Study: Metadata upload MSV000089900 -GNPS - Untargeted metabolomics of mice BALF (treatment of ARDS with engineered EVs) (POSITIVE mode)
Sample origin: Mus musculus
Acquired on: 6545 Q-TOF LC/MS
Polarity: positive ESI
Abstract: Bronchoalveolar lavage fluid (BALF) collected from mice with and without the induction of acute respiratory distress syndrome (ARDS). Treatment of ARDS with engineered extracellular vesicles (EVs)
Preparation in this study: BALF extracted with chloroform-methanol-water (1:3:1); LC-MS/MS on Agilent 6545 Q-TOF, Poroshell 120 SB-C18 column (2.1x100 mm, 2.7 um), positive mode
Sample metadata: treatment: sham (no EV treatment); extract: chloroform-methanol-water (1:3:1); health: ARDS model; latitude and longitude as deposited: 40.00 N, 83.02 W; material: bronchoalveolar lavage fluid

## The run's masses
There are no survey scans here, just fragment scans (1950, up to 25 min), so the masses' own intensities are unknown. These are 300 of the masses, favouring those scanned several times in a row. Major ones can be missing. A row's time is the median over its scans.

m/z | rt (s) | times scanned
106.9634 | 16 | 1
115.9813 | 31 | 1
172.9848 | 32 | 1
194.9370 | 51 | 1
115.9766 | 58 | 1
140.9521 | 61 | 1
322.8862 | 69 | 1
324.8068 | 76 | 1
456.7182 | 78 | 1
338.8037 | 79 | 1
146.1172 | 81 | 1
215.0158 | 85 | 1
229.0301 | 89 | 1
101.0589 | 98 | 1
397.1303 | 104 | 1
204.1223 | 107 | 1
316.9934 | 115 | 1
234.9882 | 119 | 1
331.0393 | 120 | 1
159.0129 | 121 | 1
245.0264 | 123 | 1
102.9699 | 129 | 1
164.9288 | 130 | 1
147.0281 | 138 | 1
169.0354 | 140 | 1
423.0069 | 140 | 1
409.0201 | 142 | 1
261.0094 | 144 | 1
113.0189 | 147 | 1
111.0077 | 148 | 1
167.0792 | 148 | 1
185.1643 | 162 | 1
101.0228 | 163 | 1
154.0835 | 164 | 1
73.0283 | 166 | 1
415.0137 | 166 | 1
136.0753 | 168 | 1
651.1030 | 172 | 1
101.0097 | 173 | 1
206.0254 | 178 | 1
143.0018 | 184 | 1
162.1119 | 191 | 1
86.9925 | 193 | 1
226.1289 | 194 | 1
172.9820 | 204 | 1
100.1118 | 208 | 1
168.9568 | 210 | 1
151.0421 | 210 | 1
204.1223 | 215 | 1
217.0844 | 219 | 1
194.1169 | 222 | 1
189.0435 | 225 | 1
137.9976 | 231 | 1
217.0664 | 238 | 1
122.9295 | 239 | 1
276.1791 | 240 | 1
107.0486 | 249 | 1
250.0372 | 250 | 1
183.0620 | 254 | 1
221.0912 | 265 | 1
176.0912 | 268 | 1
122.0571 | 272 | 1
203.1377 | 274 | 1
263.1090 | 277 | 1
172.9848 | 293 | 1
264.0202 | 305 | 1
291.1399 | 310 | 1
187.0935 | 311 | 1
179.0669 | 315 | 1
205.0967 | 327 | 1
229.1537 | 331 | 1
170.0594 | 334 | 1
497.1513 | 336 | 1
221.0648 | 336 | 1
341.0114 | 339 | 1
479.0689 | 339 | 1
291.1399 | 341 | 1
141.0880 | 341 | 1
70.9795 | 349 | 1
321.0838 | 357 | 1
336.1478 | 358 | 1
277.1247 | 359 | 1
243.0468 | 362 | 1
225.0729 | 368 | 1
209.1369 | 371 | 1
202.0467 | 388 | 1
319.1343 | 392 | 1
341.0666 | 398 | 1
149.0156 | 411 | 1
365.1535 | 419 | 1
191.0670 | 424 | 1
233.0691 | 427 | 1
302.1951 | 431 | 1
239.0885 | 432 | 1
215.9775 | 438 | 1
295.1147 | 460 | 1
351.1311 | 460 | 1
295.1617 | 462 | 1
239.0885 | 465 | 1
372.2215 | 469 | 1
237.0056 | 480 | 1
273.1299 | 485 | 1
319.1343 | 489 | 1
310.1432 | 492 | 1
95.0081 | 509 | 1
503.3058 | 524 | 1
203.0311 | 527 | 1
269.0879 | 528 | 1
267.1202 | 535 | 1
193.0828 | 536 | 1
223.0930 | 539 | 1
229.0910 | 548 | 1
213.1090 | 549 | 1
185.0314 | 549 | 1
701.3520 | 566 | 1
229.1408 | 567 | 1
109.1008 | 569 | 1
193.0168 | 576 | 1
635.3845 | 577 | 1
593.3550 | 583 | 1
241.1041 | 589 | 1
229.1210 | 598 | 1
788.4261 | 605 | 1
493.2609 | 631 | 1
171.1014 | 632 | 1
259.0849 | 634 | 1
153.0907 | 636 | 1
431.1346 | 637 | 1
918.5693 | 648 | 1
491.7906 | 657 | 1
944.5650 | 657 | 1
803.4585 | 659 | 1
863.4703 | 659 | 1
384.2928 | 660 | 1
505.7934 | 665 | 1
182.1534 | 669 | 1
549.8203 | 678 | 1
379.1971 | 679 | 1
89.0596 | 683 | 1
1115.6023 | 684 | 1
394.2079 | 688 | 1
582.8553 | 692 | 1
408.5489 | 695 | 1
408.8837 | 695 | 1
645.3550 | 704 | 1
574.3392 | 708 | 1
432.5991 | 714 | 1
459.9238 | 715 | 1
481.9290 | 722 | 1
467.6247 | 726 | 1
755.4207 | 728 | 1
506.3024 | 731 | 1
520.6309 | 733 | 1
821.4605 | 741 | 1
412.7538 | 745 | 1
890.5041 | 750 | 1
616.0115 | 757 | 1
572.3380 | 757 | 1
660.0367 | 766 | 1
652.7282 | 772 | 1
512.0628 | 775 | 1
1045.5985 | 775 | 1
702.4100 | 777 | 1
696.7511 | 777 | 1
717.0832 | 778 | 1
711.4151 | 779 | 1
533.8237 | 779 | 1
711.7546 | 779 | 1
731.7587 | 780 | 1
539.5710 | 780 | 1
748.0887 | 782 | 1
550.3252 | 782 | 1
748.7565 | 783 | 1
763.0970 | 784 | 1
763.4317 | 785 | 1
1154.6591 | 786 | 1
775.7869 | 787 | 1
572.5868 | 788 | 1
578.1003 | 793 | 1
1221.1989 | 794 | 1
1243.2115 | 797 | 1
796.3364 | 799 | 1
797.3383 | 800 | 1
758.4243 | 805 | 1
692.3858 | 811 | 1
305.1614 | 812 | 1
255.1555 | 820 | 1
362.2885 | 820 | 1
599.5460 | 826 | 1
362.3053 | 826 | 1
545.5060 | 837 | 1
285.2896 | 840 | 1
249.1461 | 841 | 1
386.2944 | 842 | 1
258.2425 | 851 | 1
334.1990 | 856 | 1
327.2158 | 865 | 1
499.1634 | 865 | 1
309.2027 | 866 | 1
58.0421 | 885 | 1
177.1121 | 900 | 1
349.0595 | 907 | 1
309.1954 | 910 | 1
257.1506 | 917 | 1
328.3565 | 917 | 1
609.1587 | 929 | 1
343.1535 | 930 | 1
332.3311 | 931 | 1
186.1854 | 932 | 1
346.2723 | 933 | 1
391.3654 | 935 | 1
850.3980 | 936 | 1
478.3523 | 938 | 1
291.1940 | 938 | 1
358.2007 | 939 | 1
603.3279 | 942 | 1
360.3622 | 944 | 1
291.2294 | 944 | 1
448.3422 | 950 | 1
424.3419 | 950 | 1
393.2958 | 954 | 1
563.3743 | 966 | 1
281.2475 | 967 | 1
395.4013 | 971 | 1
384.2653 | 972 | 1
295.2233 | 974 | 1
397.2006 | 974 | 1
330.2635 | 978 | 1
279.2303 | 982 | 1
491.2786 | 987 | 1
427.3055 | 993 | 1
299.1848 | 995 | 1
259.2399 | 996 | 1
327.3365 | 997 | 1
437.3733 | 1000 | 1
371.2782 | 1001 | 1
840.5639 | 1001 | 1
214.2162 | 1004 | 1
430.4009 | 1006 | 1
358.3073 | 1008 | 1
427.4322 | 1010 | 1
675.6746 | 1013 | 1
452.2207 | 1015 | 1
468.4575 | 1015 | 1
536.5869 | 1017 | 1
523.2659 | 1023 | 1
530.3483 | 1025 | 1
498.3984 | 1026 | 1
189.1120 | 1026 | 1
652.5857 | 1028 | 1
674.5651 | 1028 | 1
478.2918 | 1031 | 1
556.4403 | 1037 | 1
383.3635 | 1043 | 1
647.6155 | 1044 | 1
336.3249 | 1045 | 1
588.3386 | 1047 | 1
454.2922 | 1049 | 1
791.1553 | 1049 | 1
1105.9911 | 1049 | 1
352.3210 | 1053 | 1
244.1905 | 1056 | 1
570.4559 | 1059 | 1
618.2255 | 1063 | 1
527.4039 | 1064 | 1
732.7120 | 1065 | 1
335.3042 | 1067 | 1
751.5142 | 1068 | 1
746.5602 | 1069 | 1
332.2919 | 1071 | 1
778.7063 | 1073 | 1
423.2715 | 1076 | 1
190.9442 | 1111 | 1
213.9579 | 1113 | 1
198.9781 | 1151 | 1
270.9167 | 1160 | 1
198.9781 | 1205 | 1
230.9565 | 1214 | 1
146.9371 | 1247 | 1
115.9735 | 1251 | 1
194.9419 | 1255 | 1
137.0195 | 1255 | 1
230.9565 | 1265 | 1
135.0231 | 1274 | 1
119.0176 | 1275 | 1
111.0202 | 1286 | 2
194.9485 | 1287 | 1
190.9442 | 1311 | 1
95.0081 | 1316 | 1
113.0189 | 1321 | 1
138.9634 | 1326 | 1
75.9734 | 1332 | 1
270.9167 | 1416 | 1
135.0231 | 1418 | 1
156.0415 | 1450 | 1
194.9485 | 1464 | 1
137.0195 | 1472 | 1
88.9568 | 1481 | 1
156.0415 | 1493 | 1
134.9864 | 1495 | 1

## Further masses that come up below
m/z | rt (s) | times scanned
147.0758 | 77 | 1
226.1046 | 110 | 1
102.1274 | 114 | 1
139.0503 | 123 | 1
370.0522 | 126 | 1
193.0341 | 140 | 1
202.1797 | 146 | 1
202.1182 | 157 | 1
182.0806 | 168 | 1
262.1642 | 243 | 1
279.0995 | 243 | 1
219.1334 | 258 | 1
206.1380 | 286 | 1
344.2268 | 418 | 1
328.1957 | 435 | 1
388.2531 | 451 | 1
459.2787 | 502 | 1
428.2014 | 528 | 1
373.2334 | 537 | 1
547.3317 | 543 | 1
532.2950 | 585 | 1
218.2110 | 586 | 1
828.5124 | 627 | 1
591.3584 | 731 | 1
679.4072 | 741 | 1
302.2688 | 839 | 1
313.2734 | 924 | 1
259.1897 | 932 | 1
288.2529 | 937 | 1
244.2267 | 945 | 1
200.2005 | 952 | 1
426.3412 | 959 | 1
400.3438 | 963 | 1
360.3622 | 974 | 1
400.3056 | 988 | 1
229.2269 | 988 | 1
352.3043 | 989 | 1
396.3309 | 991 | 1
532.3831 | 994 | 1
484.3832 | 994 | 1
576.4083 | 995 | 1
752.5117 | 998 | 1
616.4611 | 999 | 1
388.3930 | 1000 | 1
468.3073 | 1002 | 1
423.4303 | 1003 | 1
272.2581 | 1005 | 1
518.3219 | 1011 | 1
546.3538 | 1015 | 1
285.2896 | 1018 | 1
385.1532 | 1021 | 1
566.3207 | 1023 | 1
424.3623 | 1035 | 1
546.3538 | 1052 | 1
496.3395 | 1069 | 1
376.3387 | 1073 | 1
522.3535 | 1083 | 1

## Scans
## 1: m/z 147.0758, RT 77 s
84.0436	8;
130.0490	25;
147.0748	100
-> [M+H]+ of C5H10N2O3, probably Glutamine, NC(=O)CCC(N)C(=O)O. Likely class: Carboxylic acids and derivatives.
Chance of each structure for C5H10N2O3 [M+H]+: Glutamine, NC(=O)CCC(N)C(=O)O (89%) | none of these (11%)
Peaks: 84.0436: C4H6NO+ (CH5NO2 lost) | 130.0490: C5H8NO3+ (NH3 lost) | 147.0748: C5H11N2O3+ precursor

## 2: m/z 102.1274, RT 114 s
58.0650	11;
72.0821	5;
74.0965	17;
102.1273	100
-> [M+H]+ of C6H15N, probably Triethylamine, CCN(CC)CC. Likely class: Organonitrogen compounds.
Chance of each structure for C6H15N [M+H]+: Triethylamine, CCN(CC)CC (70%) | none of these (30%)
Peaks: 58.0650: C3H8N+ (C3H8 lost) | 74.0965: C4H12N+ (C2H4 lost) | 102.1273: C6H16N+ precursor

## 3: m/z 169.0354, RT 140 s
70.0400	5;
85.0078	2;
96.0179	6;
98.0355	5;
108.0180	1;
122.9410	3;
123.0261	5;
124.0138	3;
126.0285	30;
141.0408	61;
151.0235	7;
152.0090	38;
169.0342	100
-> Uric acid, C5H4N4O3, [M+H]+, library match (level 2). SMILES O=c1[nH]c(=O)c2[nH]c(=O)[nH]c2[nH]1.
Peaks: 96.0179: C3H2N3O+ (C2H3NO2 lost) | 98.0355: C3H4N3O+ (C2HNO2 lost) | 124.0138: C4H2N3O2+ (CH3NO lost) | 126.0285: C4H4N3O2+ (HNCO lost) | 141.0408: C4H5N4O2+ (CO lost) | 151.0235: C5H3N4O2+ (H2O lost) | 169.0342: C5H5N4O3+ precursor

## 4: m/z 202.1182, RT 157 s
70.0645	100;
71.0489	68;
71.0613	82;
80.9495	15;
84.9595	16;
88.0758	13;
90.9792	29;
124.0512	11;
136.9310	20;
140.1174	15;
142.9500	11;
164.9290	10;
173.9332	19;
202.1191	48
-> [M+H]+ of C8H15N3O3; best candidate, uncertain: 2-Oxo-5-(3,3-dimethylguanidine-1-yl)pentanoic acid, CN(C)C(N)=NCCCC(=O)C(=O)O. Likely class: Carboxylic acids and derivatives. This scan alone may not settle the call.
Chance of each structure for C8H15N3O3 [M+H]+: 2-Oxo-5-(3,3-dimethylguanidine-1-yl)pentanoic acid, CN(C)C(N)=NCCCC(=O)C(=O)O (57%) | 5-(3,3'-dimethylguanidino)-2-oxopentanoate, CN=C(NC)NCCCC(=O)C(=O)O (30%) | none of these (13%)
Peaks: 70.0645: C4H8N+ (C4H8N2O3 lost) | 71.0489: C4H7O+ (C4H9N3O2 lost) | 88.0758: C4H10NO+ (C4H6N2O2 lost) | 124.0512: C7H8O2+• | 140.1174: C7H14N3+ (CH2O3 lost) | 202.1191: C8H16N3O3+ precursor

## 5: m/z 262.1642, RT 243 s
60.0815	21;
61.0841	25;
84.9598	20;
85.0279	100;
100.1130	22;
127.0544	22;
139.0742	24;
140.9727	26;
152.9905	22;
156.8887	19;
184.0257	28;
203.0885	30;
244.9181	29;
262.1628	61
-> acylcarnitine; CAR 5:0;O; C12H23NO5; [M+H]+. Only the carbons, unsaturation and extra oxygens of the chain are known.
Peaks: 60.0815: C3H10N+ | 85.0279: C4H5O2+ (C8H19NO3 lost) | 127.0544: C10H7+ | 139.0742: C8H11O2+ | 262.1628: C12H24NO5+ precursor

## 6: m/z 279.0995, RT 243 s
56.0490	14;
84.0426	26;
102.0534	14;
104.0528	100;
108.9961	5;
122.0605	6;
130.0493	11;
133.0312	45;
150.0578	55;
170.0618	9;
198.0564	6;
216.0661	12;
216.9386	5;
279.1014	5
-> C10H18N2O5S, [M+H]+: gamma-Glutamylmethionine or an isomer (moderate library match). CSCCC(N=C(O)CCC(N)C(=O)O)C(=O)O.
Peaks: 56.0490: C3H6N+ | 104.0528: C4H10NS+ (C6H9NO5 lost) | 122.0605: C7H8NO+ | 130.0493: C5H8NO3+ (C5H11NO2S lost) | 133.0312: C5H9O2S+ (C5H10N2O3 lost) | 150.0578: C5H12NO2S+ (C5H7NO3 lost) | 170.0618: C8H12NOS+ (C2H7NO4 lost) | 279.1014: C10H19N2O5S+ precursor

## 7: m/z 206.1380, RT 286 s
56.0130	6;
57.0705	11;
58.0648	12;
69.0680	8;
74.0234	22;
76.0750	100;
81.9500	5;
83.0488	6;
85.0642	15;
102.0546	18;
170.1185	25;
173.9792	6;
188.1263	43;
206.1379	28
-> Neutral formula C9H19NO4 ([M+H]+); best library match Dexpanthenol, SMILES CC(C)(CO)C(O)C(=O)NCCCO. Class: Lipids and lipid-like molecules / Fatty Acyls.
Peaks: 56.0130: C2H2NO+ | 57.0705: C4H9+ (C5H11NO4 lost) | 58.0648: C3H8N+ (C6H12O4 lost) | 74.0234: C2H4NO2+ (C7H16O2 lost) | 76.0750: C3H10NO+ (C6H10O3 lost) | 85.0642: C5H9O+ (C4H11NO3 lost) | 102.0546: C4H8NO2+ (*C(=O)NCCCO) | 188.1263: C9H18NO3+ (H2O lost) | 206.1379: C9H20NO4+ precursor

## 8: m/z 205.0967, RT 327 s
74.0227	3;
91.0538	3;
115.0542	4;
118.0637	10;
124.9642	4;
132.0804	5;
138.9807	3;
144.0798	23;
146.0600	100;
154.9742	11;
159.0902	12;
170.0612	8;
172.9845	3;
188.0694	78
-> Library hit: Tryptophan; C11H12N2O2; [M+H]+; NC(Cc1c[nH]c2ccccc12)C(=O)O. Could also be O=C(O)CNCc1c[nH]c2ccccc12. (Organoheterocyclic compounds / Indoles and derivatives).
Peaks: 74.0227: C2H4NO2+ (C9H9N lost) | 91.0538: C7H7+ (C4H6N2O2 lost) | 115.0542: C9H7+ (C2H6N2O2 lost) | 118.0637: C8H8N+ (C3H5NO2 lost) | 132.0804: C9H10N+ (C2H3NO2 lost) | 144.0798: C10H10N+ (CH3NO2 lost) | 146.0600: C9H8NO+ (C2H5NO lost) | 159.0902: C10H11N2+ (CH2O2 lost) | 188.0694: C11H10NO2+ (NH3 lost)

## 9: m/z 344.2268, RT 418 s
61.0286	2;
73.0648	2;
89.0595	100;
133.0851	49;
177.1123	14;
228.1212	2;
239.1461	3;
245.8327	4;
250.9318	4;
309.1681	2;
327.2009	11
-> C14H30O8, seen as [M+NH4]+; assigned to heptaethylene glycol, OCCOCCOCCOCCOCCOCCOCCO. Likely class: Organooxygen compounds.
Chance of each structure for C14H30O8 [M+NH4]+: heptaethylene glycol, OCCOCCOCCOCCOCCOCCOCCO (94%) | none of these (6%)
Peaks: 89.0595: C4H9O2+ (*CCOCCO) | 133.0851: C6H13O3+ (*CCOCCOCCO) | 177.1123: C8H17O4+ (*CCOCCOCCOCCO) | 327.2009: C14H31O8+ (NH3 lost)

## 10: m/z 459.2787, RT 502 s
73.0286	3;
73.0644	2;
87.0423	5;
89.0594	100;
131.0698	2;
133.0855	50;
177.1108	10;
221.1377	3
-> [M+H]+ of C20H42O11, probably decaethylene glycol, OCCOCCOCCOCCOCCOCCOCCOCCOCCOCCO. Likely class: Organooxygen compounds.
Chance of each structure for C20H42O11 [M+H]+: decaethylene glycol, OCCOCCOCCOCCOCCOCCOCCOCCOCCOCCO (81%) | none of these (19%)
Peaks: 89.0594: C4H9O2+ (*CCOCCO) | 133.0855: C6H13O3+ (*CCOCCOCCO) | 177.1108: C8H17O4+ (*CCOCCOCCOCCO)

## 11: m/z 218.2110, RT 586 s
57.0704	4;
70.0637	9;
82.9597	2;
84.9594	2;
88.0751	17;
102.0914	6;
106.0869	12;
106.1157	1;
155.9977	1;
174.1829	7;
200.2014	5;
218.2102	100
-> [M+H]+ of C12H27NO2; best candidate, uncertain: 2-[2-hydroxyethyl(octyl)amino]ethanol, CCCCCCCCN(CCO)CCO. Likely class: Organonitrogen compounds.
Chance of each structure: 2-[2-hydroxyethyl(octyl)amino]ethanol, CCCCCCCCN(CCO)CCO as [M+H]+ (58%) | Dodecanoic acid, CCCCCCCCCCCC(=O)O as [M+NH4]+ (7%) | none of these (35%)
Peaks: 57.0704: C4H9+ (C8H19NO2 lost) | 88.0751: C4H10NO+ (C8H18O lost) | 102.0914: C5H12NO+ (C7H16O lost) | 106.0869: C4H12NO2+ (C8H16 lost) | 200.2014: C12H26NO+ (H2O lost) | 218.2102: C12H28NO2+ precursor

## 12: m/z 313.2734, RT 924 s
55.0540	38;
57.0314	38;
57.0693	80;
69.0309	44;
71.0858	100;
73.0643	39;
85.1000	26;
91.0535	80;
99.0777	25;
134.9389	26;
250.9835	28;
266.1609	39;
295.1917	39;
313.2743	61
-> Tentatively the lipid MG 16:0 (C19H38O4, [M+H-H2O]+).

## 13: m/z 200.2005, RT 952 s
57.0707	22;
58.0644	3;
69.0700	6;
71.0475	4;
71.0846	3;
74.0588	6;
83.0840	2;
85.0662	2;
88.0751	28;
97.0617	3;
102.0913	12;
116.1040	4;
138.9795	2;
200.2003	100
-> [M+H]+ of C12H25NO; probably Dodecanamide, CCCCCCCCCCCC(N)=O or a near isomer. Likely class: Fatty Acyls.
Peaks: 57.0707: C4H9+ (C8H17NO lost) | 58.0644: C3H8N+ (C9H18O lost) | 69.0700: C5H9+ (C7H17NO lost) | 71.0846: C5H11+ (C7H15NO lost) | 74.0588: C3H8NO+ (C9H18 lost) | 88.0751: C4H10NO+ (C8H16 lost) | 102.0913: C5H12NO+ (C7H14 lost) | 200.2003: C12H26NO+ precursor

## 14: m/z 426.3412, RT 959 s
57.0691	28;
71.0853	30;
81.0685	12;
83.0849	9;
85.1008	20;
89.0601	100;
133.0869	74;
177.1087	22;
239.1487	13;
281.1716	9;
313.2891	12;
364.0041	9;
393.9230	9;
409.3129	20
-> Tentatively CCCCCCCCCOCCOCCOCCOCCOCCOCCO or a related isomer (C21H44O7, [M+NH4]+). Likely class: Organooxygen compounds.
Chance of each structure for C21H44O7 [M+NH4]+: CCCCCCCCCOCCOCCOCCOCCOCCOCCO (37%) | CC(C)CCCCCCOCCOCCOCCOCCOCCOCCO (in silico) (4%) | none of these (59%)
Peaks: 57.0691: C4H9+ | 71.0853: C5H11+ | 81.0685: C6H9+ | 83.0849: C6H11+ | 85.1008: C6H13+ | 89.0601: C4H9O2+ | 239.1487: C10H23O6+ (C11H25NO lost) | 409.3129: C21H45O7+ (NH3 lost)

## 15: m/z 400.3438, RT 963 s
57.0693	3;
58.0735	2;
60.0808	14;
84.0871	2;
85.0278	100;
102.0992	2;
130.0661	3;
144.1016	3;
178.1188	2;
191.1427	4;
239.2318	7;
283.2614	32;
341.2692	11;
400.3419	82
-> Level 3: C23H45NO4 | [M+H]+ | CAR 16:0 or isomer.
Peaks: 57.0693: C4H9+ | 60.0808: C3H10N+ | 85.0278: C4H5O2+ | 144.1016: C7H14NO2+ | 341.2692: C20H37O4+ (C3H9N lost) | 400.3419: C23H46NO4+ precursor

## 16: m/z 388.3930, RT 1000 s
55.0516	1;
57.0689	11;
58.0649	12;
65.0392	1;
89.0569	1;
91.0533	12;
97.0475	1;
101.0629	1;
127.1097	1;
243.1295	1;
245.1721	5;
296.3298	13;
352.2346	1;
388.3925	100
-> [M]+ of C27H50N; probably N-Benzyldimethylstearyl ammonium, CCCCCCCCCCCCCCCCCC[N+](C)(C)Cc1ccccc1 or a near isomer. Likely class: Benzene and substituted derivatives.
Peaks: 57.0689: C4H9+ | 58.0649: C3H8N+ | 65.0392: C5H5+ | 91.0533: C7H7+ | 296.3298: C20H42N+ (C7H8 lost) | 388.3925: C27H50N+ precursor

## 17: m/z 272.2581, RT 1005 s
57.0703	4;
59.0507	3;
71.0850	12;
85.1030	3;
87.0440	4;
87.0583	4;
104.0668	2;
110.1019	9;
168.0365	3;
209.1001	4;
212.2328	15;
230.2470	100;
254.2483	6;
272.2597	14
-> Tentatively N-dodecyl-N-(2-hydroxyethyl)acetamide, CCCCCCCCCCCCN(CCO)C(C)=O or a related isomer (C16H33NO2, [M+H]+).
Peaks: 71.0850: C5H11+ | 87.0440: C4H7O2+ (C12H27N lost) | 230.2470: C14H32NO+ (C2H2O lost) | 254.2483: C16H32NO+ (H2O lost) | 272.2597: C16H34NO2+ precursor

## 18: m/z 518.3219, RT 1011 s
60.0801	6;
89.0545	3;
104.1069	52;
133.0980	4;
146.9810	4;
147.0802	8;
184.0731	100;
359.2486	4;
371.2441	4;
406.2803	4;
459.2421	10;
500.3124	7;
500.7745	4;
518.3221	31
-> Tentatively the lipid LPC 18:3 (C26H48NO7P, [M+H]+). This scan alone may not settle the call.
Peaks: 60.0801: C3H10N+ | 104.1069: C5H14NO+ | 147.0802: C10H11O+ | 184.0731: C5H15NO4P+ | 500.3124: C26H47NO6P+ (H2O lost) | 518.3221: C26H49NO7P+ precursor

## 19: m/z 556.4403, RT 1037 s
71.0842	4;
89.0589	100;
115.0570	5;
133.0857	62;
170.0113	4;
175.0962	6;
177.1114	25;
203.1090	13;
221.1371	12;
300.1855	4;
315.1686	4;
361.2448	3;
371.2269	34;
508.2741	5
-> [M+NH4]+ of C28H58O9; probably Octaethylene glycol monododecyl ether, CCCCCCCCCCCCOCCOCCOCCOCCOCCOCCOCCOCCO or a near isomer.
Peaks: 71.0842: C5H11+ | 89.0589: C4H9O2+ | 133.0857: C6H13O3+ | 175.0962: C8H15O4+ | 177.1114: C8H17O4+ | 221.1371: C10H21O5+ | 371.2269: C16H35O9+ (C12H27N lost)

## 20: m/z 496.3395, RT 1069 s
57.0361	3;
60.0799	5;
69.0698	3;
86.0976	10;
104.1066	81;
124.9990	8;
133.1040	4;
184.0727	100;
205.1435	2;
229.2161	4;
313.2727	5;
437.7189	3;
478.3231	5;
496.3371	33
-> lysophosphatidylcholine; LPC 16:0; C24H50NO7P; [M+H]+.
Peaks: 60.0799: C3H10N+ | 104.1066: C5H14NO+ | 124.9990: C2H6O4P+ | 184.0727: C5H15NO4P+ | 313.2727: C19H37O3+ (C5H14NO4P lost) | 496.3371: C24H51NO7P+ precursor

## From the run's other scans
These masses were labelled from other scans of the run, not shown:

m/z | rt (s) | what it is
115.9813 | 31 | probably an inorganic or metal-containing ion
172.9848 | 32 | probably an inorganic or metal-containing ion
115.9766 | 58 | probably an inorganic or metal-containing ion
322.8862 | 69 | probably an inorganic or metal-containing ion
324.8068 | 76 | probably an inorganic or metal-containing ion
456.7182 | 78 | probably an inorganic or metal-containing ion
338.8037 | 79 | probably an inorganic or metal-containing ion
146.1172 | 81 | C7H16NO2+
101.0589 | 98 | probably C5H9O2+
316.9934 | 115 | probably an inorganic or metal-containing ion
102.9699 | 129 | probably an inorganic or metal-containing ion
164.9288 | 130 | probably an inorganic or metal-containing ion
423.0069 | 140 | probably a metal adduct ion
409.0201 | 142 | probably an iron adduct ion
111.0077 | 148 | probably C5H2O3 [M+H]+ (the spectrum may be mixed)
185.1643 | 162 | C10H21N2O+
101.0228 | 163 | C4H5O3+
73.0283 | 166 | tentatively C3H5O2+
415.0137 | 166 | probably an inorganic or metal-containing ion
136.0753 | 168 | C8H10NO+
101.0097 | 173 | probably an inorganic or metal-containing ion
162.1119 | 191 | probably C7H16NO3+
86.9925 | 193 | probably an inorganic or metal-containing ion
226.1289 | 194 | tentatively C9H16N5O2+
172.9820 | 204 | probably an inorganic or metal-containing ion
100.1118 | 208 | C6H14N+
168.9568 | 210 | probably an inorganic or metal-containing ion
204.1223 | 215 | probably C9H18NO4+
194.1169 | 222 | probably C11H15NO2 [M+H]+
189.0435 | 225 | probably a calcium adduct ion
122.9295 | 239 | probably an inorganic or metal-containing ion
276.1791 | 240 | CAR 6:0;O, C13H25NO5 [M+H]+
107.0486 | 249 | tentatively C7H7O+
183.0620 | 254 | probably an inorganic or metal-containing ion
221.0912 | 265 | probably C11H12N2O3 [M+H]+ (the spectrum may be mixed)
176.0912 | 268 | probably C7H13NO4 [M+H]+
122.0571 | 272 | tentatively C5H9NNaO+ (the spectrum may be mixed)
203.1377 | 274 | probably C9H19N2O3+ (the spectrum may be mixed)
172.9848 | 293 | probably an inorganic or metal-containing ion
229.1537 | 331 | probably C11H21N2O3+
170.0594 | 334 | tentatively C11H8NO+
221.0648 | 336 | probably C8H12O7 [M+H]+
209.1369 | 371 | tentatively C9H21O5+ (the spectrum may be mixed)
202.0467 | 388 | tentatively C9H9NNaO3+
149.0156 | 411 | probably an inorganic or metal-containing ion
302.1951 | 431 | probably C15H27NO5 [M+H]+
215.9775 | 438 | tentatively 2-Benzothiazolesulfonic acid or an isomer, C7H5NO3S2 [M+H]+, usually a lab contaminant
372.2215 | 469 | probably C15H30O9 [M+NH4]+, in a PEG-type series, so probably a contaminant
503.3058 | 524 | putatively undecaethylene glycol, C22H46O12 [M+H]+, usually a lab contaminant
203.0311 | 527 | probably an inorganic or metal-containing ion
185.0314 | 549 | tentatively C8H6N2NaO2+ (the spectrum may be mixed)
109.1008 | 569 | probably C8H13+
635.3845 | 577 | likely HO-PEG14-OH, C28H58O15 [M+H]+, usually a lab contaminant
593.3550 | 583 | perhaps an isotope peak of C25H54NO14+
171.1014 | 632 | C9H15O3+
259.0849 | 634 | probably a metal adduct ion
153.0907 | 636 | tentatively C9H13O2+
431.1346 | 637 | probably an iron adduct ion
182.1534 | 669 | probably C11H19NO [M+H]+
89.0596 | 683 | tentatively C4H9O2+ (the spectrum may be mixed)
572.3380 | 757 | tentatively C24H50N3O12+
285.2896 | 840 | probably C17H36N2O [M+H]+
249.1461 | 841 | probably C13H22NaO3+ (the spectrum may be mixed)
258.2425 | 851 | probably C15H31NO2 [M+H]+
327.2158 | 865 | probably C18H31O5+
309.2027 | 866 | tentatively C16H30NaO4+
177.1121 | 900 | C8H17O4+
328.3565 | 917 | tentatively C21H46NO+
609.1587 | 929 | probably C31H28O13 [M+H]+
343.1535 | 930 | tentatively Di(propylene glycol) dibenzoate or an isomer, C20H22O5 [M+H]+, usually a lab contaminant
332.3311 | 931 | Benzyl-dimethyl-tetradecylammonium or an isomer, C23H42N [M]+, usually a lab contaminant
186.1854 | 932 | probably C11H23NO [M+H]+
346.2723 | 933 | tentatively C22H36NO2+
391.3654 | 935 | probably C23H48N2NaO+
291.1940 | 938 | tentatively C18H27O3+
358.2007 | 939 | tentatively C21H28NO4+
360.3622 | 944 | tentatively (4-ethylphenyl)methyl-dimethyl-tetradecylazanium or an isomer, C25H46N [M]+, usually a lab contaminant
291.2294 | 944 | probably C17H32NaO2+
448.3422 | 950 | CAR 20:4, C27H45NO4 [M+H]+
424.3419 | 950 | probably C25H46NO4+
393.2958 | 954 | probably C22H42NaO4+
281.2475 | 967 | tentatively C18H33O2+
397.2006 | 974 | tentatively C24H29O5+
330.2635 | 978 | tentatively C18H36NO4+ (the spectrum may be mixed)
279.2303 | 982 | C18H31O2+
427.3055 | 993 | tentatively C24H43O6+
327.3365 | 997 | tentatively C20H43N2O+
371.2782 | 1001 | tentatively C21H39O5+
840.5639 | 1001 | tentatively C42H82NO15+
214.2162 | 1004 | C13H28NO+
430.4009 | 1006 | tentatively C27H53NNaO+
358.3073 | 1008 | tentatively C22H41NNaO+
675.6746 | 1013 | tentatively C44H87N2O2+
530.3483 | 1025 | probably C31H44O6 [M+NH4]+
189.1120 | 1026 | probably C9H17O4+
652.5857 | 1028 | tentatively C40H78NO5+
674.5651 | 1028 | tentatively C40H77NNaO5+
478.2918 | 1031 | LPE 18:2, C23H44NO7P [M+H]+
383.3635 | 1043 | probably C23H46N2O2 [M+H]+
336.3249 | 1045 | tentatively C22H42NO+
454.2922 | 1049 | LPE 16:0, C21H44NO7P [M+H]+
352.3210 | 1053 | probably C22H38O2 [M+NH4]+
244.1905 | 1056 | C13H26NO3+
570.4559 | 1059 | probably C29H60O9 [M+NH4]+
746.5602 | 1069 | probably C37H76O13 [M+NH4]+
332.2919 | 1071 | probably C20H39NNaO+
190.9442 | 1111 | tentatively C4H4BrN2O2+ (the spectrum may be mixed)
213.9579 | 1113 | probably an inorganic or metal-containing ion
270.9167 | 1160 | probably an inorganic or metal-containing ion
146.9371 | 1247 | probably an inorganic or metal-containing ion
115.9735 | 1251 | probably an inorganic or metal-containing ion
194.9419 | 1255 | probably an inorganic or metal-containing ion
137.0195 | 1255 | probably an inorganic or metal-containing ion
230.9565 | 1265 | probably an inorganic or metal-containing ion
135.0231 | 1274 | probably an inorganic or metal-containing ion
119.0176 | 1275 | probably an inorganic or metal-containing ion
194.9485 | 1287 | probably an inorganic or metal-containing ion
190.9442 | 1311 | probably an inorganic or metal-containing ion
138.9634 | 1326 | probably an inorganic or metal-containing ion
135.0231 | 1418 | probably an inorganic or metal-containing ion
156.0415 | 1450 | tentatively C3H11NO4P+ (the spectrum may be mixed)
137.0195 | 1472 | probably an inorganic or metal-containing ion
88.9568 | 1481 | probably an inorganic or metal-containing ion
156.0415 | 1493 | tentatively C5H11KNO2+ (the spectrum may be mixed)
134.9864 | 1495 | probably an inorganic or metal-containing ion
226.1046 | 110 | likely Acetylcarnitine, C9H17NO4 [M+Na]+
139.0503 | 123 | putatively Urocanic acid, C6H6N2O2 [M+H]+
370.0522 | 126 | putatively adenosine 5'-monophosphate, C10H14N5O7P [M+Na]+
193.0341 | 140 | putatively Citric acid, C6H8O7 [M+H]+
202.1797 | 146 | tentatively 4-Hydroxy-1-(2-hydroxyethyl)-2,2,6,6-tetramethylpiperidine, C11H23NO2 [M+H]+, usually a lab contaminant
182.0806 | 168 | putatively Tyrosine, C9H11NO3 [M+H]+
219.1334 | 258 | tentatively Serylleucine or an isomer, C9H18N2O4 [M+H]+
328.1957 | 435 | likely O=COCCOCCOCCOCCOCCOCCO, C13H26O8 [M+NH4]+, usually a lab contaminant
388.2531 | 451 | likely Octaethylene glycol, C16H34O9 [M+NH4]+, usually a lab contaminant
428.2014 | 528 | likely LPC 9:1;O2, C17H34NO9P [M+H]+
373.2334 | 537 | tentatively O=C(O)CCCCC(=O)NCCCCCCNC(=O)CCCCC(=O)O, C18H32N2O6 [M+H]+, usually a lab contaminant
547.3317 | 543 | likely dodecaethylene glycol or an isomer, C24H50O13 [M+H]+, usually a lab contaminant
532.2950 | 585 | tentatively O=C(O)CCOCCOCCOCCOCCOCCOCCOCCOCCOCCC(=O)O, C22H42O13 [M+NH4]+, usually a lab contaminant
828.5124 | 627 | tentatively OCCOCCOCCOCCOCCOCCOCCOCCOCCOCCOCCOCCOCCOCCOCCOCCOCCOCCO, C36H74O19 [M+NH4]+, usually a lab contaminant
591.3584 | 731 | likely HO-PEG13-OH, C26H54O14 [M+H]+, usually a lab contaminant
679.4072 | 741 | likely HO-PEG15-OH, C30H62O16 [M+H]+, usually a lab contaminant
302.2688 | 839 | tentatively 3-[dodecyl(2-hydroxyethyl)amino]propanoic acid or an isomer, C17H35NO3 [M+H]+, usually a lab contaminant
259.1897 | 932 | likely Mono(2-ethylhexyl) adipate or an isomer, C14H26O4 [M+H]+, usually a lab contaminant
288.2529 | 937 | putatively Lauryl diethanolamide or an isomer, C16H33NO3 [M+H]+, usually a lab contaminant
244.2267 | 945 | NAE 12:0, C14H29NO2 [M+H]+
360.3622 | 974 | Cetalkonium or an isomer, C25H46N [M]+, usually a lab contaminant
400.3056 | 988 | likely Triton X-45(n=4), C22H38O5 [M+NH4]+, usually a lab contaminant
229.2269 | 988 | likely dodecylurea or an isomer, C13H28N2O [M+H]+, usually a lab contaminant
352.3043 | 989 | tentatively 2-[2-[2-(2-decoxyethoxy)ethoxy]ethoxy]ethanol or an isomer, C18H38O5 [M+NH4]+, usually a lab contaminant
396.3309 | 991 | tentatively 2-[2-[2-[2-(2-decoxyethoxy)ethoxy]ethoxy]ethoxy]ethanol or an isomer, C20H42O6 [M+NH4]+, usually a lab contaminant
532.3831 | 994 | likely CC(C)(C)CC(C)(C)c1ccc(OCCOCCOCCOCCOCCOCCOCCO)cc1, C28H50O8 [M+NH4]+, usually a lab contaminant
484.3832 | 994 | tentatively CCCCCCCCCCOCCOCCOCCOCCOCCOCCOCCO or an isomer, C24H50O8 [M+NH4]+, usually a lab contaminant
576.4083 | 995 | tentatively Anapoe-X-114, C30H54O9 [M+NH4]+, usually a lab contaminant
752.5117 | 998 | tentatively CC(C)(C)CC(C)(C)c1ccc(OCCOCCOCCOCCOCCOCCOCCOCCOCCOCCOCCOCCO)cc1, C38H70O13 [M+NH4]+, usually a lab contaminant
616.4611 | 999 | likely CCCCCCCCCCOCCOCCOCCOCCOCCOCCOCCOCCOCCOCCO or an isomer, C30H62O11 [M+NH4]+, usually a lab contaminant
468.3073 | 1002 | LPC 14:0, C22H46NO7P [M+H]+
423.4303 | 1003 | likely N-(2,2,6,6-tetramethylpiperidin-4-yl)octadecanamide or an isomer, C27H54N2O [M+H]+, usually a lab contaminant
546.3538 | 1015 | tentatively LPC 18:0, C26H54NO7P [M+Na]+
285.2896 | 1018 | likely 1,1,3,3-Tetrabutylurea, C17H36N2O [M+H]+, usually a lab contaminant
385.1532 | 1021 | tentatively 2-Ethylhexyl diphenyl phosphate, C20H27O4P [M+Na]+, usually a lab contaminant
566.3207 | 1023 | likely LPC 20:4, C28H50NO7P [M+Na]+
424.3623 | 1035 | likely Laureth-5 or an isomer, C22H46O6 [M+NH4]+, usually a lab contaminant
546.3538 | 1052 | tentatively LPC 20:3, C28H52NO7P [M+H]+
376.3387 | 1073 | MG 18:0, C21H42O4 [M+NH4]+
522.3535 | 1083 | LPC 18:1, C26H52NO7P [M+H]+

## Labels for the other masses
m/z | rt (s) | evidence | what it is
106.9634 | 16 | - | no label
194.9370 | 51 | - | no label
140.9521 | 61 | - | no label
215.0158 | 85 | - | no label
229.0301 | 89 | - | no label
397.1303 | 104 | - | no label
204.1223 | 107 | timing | probably [M+H]+ of the molecule that gives 226.1046 (likely Acetylcarnitine)
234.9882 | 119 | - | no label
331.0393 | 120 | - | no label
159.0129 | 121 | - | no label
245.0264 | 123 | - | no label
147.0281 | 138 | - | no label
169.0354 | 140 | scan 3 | putatively Uric acid, C5H4N4O3 [M+H]+
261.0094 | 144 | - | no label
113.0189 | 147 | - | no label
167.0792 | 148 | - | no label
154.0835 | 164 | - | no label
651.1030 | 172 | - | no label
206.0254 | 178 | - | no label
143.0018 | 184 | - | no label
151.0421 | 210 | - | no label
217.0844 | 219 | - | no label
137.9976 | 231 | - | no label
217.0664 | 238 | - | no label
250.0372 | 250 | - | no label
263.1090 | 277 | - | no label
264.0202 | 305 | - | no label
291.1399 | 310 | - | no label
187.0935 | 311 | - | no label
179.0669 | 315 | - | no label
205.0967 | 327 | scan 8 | putatively Tryptophan or an isomer, C11H12N2O2 [M+H]+
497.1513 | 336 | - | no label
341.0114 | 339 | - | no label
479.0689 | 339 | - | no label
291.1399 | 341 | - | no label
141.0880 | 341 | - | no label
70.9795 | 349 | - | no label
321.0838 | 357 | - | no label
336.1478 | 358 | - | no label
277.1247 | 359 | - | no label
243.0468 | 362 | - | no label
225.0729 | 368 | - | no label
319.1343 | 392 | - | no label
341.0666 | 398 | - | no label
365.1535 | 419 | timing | probably [M+K]+ of the molecule that gives 344.2268 (heptaethylene glycol), usually a lab contaminant
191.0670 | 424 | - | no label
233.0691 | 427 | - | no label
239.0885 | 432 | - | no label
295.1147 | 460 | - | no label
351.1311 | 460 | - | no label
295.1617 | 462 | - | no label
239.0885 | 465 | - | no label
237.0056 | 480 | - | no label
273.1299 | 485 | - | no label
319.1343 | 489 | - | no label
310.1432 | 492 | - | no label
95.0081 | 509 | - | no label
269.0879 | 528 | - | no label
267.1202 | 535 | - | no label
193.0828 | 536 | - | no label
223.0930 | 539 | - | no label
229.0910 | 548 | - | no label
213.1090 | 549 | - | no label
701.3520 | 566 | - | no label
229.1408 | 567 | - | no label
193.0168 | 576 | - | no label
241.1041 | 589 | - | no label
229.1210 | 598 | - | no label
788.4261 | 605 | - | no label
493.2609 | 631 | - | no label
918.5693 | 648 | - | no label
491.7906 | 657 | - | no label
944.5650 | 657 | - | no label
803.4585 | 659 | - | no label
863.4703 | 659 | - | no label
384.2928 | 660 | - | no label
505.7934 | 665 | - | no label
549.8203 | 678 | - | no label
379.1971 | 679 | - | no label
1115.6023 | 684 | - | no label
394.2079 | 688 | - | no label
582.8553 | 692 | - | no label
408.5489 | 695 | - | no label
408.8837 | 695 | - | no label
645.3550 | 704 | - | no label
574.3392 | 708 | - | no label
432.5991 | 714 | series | probably a PEG-type polymer or detergent, one of a series with steps of C2H4O
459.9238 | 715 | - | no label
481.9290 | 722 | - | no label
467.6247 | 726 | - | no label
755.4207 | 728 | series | probably a PEG-type polymer or detergent, one of a series with steps of C2H4O
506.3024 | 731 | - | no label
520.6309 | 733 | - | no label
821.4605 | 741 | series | probably a PEG-type polymer or detergent, one of a series with steps of C2H4O
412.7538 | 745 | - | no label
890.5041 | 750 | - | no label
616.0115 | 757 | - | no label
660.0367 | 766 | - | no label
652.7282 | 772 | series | probably a PEG-type polymer or detergent, one of a series with steps of C2H4O
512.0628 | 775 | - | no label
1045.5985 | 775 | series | probably a PEG-type polymer or detergent, one of a series with steps of C2H4O
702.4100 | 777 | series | probably a PEG-type polymer or detergent, one of a series with steps of C2H4O
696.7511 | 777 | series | probably a PEG-type polymer or detergent, one of a series with steps of C2H4O
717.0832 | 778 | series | probably a PEG-type polymer or detergent, one of a series with steps of C2H4O
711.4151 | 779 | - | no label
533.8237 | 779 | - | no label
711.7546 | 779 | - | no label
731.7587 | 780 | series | probably a PEG-type polymer or detergent, one of a series with steps of C2H4O
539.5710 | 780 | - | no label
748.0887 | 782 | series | probably a PEG-type polymer or detergent, one of a series with steps of C2H4O
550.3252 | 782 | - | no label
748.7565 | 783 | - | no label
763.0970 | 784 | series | probably a PEG-type polymer or detergent, one of a series with steps of C2H4O
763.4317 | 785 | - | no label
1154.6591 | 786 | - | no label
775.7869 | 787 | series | probably a PEG-type polymer or detergent, one of a series with steps of C2H4O
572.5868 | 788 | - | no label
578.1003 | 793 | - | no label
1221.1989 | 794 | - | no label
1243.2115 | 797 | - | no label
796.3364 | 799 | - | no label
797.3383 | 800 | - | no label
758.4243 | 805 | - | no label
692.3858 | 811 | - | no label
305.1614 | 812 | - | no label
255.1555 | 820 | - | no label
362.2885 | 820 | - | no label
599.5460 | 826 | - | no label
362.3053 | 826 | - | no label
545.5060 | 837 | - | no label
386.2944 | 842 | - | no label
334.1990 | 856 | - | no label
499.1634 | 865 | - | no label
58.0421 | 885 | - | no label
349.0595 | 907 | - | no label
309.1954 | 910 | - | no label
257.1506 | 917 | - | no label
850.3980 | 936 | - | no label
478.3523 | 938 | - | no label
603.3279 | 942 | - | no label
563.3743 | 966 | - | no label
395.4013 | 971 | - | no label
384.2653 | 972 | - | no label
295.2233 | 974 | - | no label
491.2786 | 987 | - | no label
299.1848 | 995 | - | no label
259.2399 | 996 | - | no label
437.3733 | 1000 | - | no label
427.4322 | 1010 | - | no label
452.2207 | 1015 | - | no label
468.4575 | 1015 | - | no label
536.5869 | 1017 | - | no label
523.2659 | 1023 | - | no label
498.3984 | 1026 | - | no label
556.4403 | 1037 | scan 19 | likely Octaethylene glycol monododecyl ether or an isomer, C28H58O9 [M+NH4]+, usually a lab contaminant
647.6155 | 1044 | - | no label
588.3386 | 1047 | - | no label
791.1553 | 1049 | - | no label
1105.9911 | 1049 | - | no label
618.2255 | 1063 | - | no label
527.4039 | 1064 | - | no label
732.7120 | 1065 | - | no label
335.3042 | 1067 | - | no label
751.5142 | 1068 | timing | probably [M+Na]+ of the molecule that gives 746.5602 (C37H76O13)
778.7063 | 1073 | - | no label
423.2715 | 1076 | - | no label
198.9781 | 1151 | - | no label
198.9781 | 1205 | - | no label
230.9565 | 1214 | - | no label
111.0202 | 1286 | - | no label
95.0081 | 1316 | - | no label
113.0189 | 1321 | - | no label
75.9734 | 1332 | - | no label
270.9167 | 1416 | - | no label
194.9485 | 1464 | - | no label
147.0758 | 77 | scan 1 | likely Glutamine, C5H10N2O3 [M+H]+
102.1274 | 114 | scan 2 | likely Triethylamine, C6H15N [M+H]+, usually a lab contaminant
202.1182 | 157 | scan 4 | tentatively 2-Oxo-5-(3,3-dimethylguanidine-1-yl)pentanoic acid, C8H15N3O3 [M+H]+
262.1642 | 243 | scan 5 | CAR 5:0;O, C12H23NO5 [M+H]+
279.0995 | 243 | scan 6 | tentatively gamma-Glutamylmethionine or an isomer, C10H18N2O5S [M+H]+
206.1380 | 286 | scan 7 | putatively Dexpanthenol, C9H19NO4 [M+H]+
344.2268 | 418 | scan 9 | heptaethylene glycol, C14H30O8 [M+NH4]+, usually a lab contaminant
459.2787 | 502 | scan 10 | likely decaethylene glycol, C20H42O11 [M+H]+, usually a lab contaminant
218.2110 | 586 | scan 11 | tentatively 2-[2-hydroxyethyl(octyl)amino]ethanol, C12H27NO2 [M+H]+, usually a lab contaminant
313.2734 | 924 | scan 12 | tentatively MG 16:0, C19H38O4 [M+H-H2O]+
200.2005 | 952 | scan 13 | likely Dodecanamide or an isomer, C12H25NO [M+H]+, usually a lab contaminant
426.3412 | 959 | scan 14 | tentatively CCCCCCCCCOCCOCCOCCOCCOCCOCCO or an isomer, C21H44O7 [M+NH4]+, usually a lab contaminant
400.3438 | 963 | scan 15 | tentatively CAR 16:0 or an isomer, C23H45NO4 [M+H]+
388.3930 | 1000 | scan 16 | likely N-Benzyldimethylstearyl ammonium or an isomer, C27H50N [M]+, usually a lab contaminant
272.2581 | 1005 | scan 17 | tentatively N-dodecyl-N-(2-hydroxyethyl)acetamide or an isomer, C16H33NO2 [M+H]+, usually a lab contaminant
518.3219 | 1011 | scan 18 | tentatively LPC 18:3, C26H48NO7P [M+H]+
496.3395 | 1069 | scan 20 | LPC 16:0, C24H50NO7P [M+H]+

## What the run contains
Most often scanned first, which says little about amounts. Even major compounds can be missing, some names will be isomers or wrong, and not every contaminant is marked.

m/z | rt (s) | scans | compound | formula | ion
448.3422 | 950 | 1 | CAR 20:4 | C27H45NO4 | [M+H]+
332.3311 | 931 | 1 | Benzyl-dimethyl-tetradecylammonium or an isomer, usually a lab contaminant | C23H42N | [M]+
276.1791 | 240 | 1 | CAR 6:0;O | C13H25NO5 | [M+H]+
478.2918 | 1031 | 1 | LPE 18:2 | C23H44NO7P | [M+H]+
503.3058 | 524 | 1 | putatively undecaethylene glycol, usually a lab contaminant | C22H46O12 | [M+H]+
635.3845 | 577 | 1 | likely HO-PEG14-OH, usually a lab contaminant | C28H58O15 | [M+H]+
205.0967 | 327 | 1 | putatively Tryptophan or an isomer | C11H12N2O2 | [M+H]+
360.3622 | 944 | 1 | tentatively (4-ethylphenyl)methyl-dimethyl-tetradecylazanium or an isomer, usually a lab contaminant | C25H46N | [M]+
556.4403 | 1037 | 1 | likely Octaethylene glycol monododecyl ether or an isomer, usually a lab contaminant | C28H58O9 | [M+NH4]+
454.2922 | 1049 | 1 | LPE 16:0 | C21H44NO7P | [M+H]+
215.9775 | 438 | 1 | tentatively 2-Benzothiazolesulfonic acid or an isomer, usually a lab contaminant | C7H5NO3S2 | [M+H]+
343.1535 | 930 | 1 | tentatively Di(propylene glycol) dibenzoate or an isomer, usually a lab contaminant | C20H22O5 | [M+H]+
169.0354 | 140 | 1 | putatively Uric acid | C5H4N4O3 | [M+H]+
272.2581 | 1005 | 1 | tentatively N-dodecyl-N-(2-hydroxyethyl)acetamide or an isomer, usually a lab contaminant | C16H33NO2 | [M+H]+
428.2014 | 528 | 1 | likely LPC 9:1;O2 | C17H34NO9P | [M+H]+
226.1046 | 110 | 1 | likely Acetylcarnitine | C9H17NO4 | [M+Na]+
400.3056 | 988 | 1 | likely Triton X-45(n=4), usually a lab contaminant | C22H38O5 | [M+NH4]+
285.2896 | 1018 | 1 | likely 1,1,3,3-Tetrabutylurea, usually a lab contaminant | C17H36N2O | [M+H]+
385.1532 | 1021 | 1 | tentatively 2-Ethylhexyl diphenyl phosphate, usually a lab contaminant | C20H27O4P | [M+Na]+
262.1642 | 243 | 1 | CAR 5:0;O | C12H23NO5 | [M+H]+
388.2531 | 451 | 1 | likely Octaethylene glycol, usually a lab contaminant | C16H34O9 | [M+NH4]+
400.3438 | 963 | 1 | tentatively CAR 16:0 or an isomer | C23H45NO4 | [M+H]+
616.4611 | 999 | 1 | likely CCCCCCCCCCOCCOCCOCCOCCOCCOCCOCCOCCOCCOCCO or an isomer, usually a lab contaminant | C30H62O11 | [M+NH4]+
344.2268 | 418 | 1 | heptaethylene glycol, usually a lab contaminant | C14H30O8 | [M+NH4]+
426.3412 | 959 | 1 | tentatively CCCCCCCCCOCCOCCOCCOCCOCCOCCO or an isomer, usually a lab contaminant | C21H44O7 | [M+NH4]+
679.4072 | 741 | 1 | likely HO-PEG15-OH, usually a lab contaminant | C30H62O16 | [M+H]+
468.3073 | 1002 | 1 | LPC 14:0 | C22H46NO7P | [M+H]+
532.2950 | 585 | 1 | tentatively O=C(O)CCOCCOCCOCCOCCOCCOCCOCCOCCOCCC(=O)O, usually a lab contaminant | C22H42O13 | [M+NH4]+
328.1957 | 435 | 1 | likely O=COCCOCCOCCOCCOCCOCCO, usually a lab contaminant | C13H26O8 | [M+NH4]+
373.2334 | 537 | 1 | tentatively O=C(O)CCCCC(=O)NCCCCCCNC(=O)CCCCC(=O)O, usually a lab contaminant | C18H32N2O6 | [M+H]+
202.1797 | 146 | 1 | tentatively 4-Hydroxy-1-(2-hydroxyethyl)-2,2,6,6-tetramethylpiperidine, usually a lab contaminant | C11H23NO2 | [M+H]+
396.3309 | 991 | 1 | tentatively 2-[2-[2-[2-(2-decoxyethoxy)ethoxy]ethoxy]ethoxy]ethanol or an isomer, usually a lab contaminant | C20H42O6 | [M+NH4]+
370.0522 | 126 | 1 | putatively adenosine 5'-monophosphate | C10H14N5O7P | [M+Na]+
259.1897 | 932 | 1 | likely Mono(2-ethylhexyl) adipate or an isomer, usually a lab contaminant | C14H26O4 | [M+H]+
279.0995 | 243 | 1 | tentatively gamma-Glutamylmethionine or an isomer | C10H18N2O5S | [M+H]+
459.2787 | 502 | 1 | likely decaethylene glycol, usually a lab contaminant | C20H42O11 | [M+H]+
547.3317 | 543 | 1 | likely dodecaethylene glycol or an isomer, usually a lab contaminant | C24H50O13 | [M+H]+
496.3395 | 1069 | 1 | LPC 16:0 | C24H50NO7P | [M+H]+
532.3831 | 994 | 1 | likely CC(C)(C)CC(C)(C)c1ccc(OCCOCCOCCOCCOCCOCCOCCO)cc1, usually a lab contaminant | C28H50O8 | [M+NH4]+
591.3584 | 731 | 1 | likely HO-PEG13-OH, usually a lab contaminant | C26H54O14 | [M+H]+
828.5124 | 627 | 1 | tentatively OCCOCCOCCOCCOCCOCCOCCOCCOCCOCCOCCOCCOCCOCCOCCOCCOCCOCCO, usually a lab contaminant | C36H74O19 | [M+NH4]+
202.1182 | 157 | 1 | tentatively 2-Oxo-5-(3,3-dimethylguanidine-1-yl)pentanoic acid | C8H15N3O3 | [M+H]+
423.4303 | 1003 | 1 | likely N-(2,2,6,6-tetramethylpiperidin-4-yl)octadecanamide or an isomer, usually a lab contaminant | C27H54N2O | [M+H]+
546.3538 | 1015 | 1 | tentatively LPC 18:0 | C26H54NO7P | [M+Na]+
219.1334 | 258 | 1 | tentatively Serylleucine or an isomer | C9H18N2O4 | [M+H]+
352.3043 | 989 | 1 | tentatively 2-[2-[2-(2-decoxyethoxy)ethoxy]ethoxy]ethanol or an isomer, usually a lab contaminant | C18H38O5 | [M+NH4]+
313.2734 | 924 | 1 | tentatively MG 16:0 | C19H38O4 | [M+H-H2O]+
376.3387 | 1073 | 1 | MG 18:0 | C21H42O4 | [M+NH4]+
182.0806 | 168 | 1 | putatively Tyrosine | C9H11NO3 | [M+H]+
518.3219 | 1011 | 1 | tentatively LPC 18:3 | C26H48NO7P | [M+H]+
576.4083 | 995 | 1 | tentatively Anapoe-X-114, usually a lab contaminant | C30H54O9 | [M+NH4]+
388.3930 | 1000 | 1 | likely N-Benzyldimethylstearyl ammonium or an isomer, usually a lab contaminant | C27H50N | [M]+
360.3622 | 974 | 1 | Cetalkonium or an isomer, usually a lab contaminant | C25H46N | [M]+
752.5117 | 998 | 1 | tentatively CC(C)(C)CC(C)(C)c1ccc(OCCOCCOCCOCCOCCOCCOCCOCCOCCOCCOCCOCCO)cc1, usually a lab contaminant | C38H70O13 | [M+NH4]+
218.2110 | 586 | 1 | tentatively 2-[2-hydroxyethyl(octyl)amino]ethanol, usually a lab contaminant | C12H27NO2 | [M+H]+
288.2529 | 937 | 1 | putatively Lauryl diethanolamide or an isomer, usually a lab contaminant | C16H33NO3 | [M+H]+
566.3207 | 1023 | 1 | likely LPC 20:4 | C28H50NO7P | [M+Na]+
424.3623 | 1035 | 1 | likely Laureth-5 or an isomer, usually a lab contaminant | C22H46O6 | [M+NH4]+
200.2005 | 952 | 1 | likely Dodecanamide or an isomer, usually a lab contaminant | C12H25NO | [M+H]+
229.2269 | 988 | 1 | likely dodecylurea or an isomer, usually a lab contaminant | C13H28N2O | [M+H]+
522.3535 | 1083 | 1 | LPC 18:1 | C26H52NO7P | [M+H]+
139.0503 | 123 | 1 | putatively Urocanic acid | C6H6N2O2 | [M+H]+
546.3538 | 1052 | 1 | tentatively LPC 20:3 | C28H52NO7P | [M+H]+
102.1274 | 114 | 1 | likely Triethylamine, usually a lab contaminant | C6H15N | [M+H]+
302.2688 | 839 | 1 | tentatively 3-[dodecyl(2-hydroxyethyl)amino]propanoic acid or an isomer, usually a lab contaminant | C17H35NO3 | [M+H]+
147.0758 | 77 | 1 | likely Glutamine | C5H10N2O3 | [M+H]+
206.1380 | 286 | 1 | putatively Dexpanthenol | C9H19NO4 | [M+H]+
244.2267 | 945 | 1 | NAE 12:0 | C14H29NO2 | [M+H]+
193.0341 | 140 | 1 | putatively Citric acid | C6H8O7 | [M+H]+
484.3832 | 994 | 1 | tentatively CCCCCCCCCCOCCOCCOCCOCCOCCOCCOCCO or an isomer, usually a lab contaminant | C24H50O8 | [M+NH4]+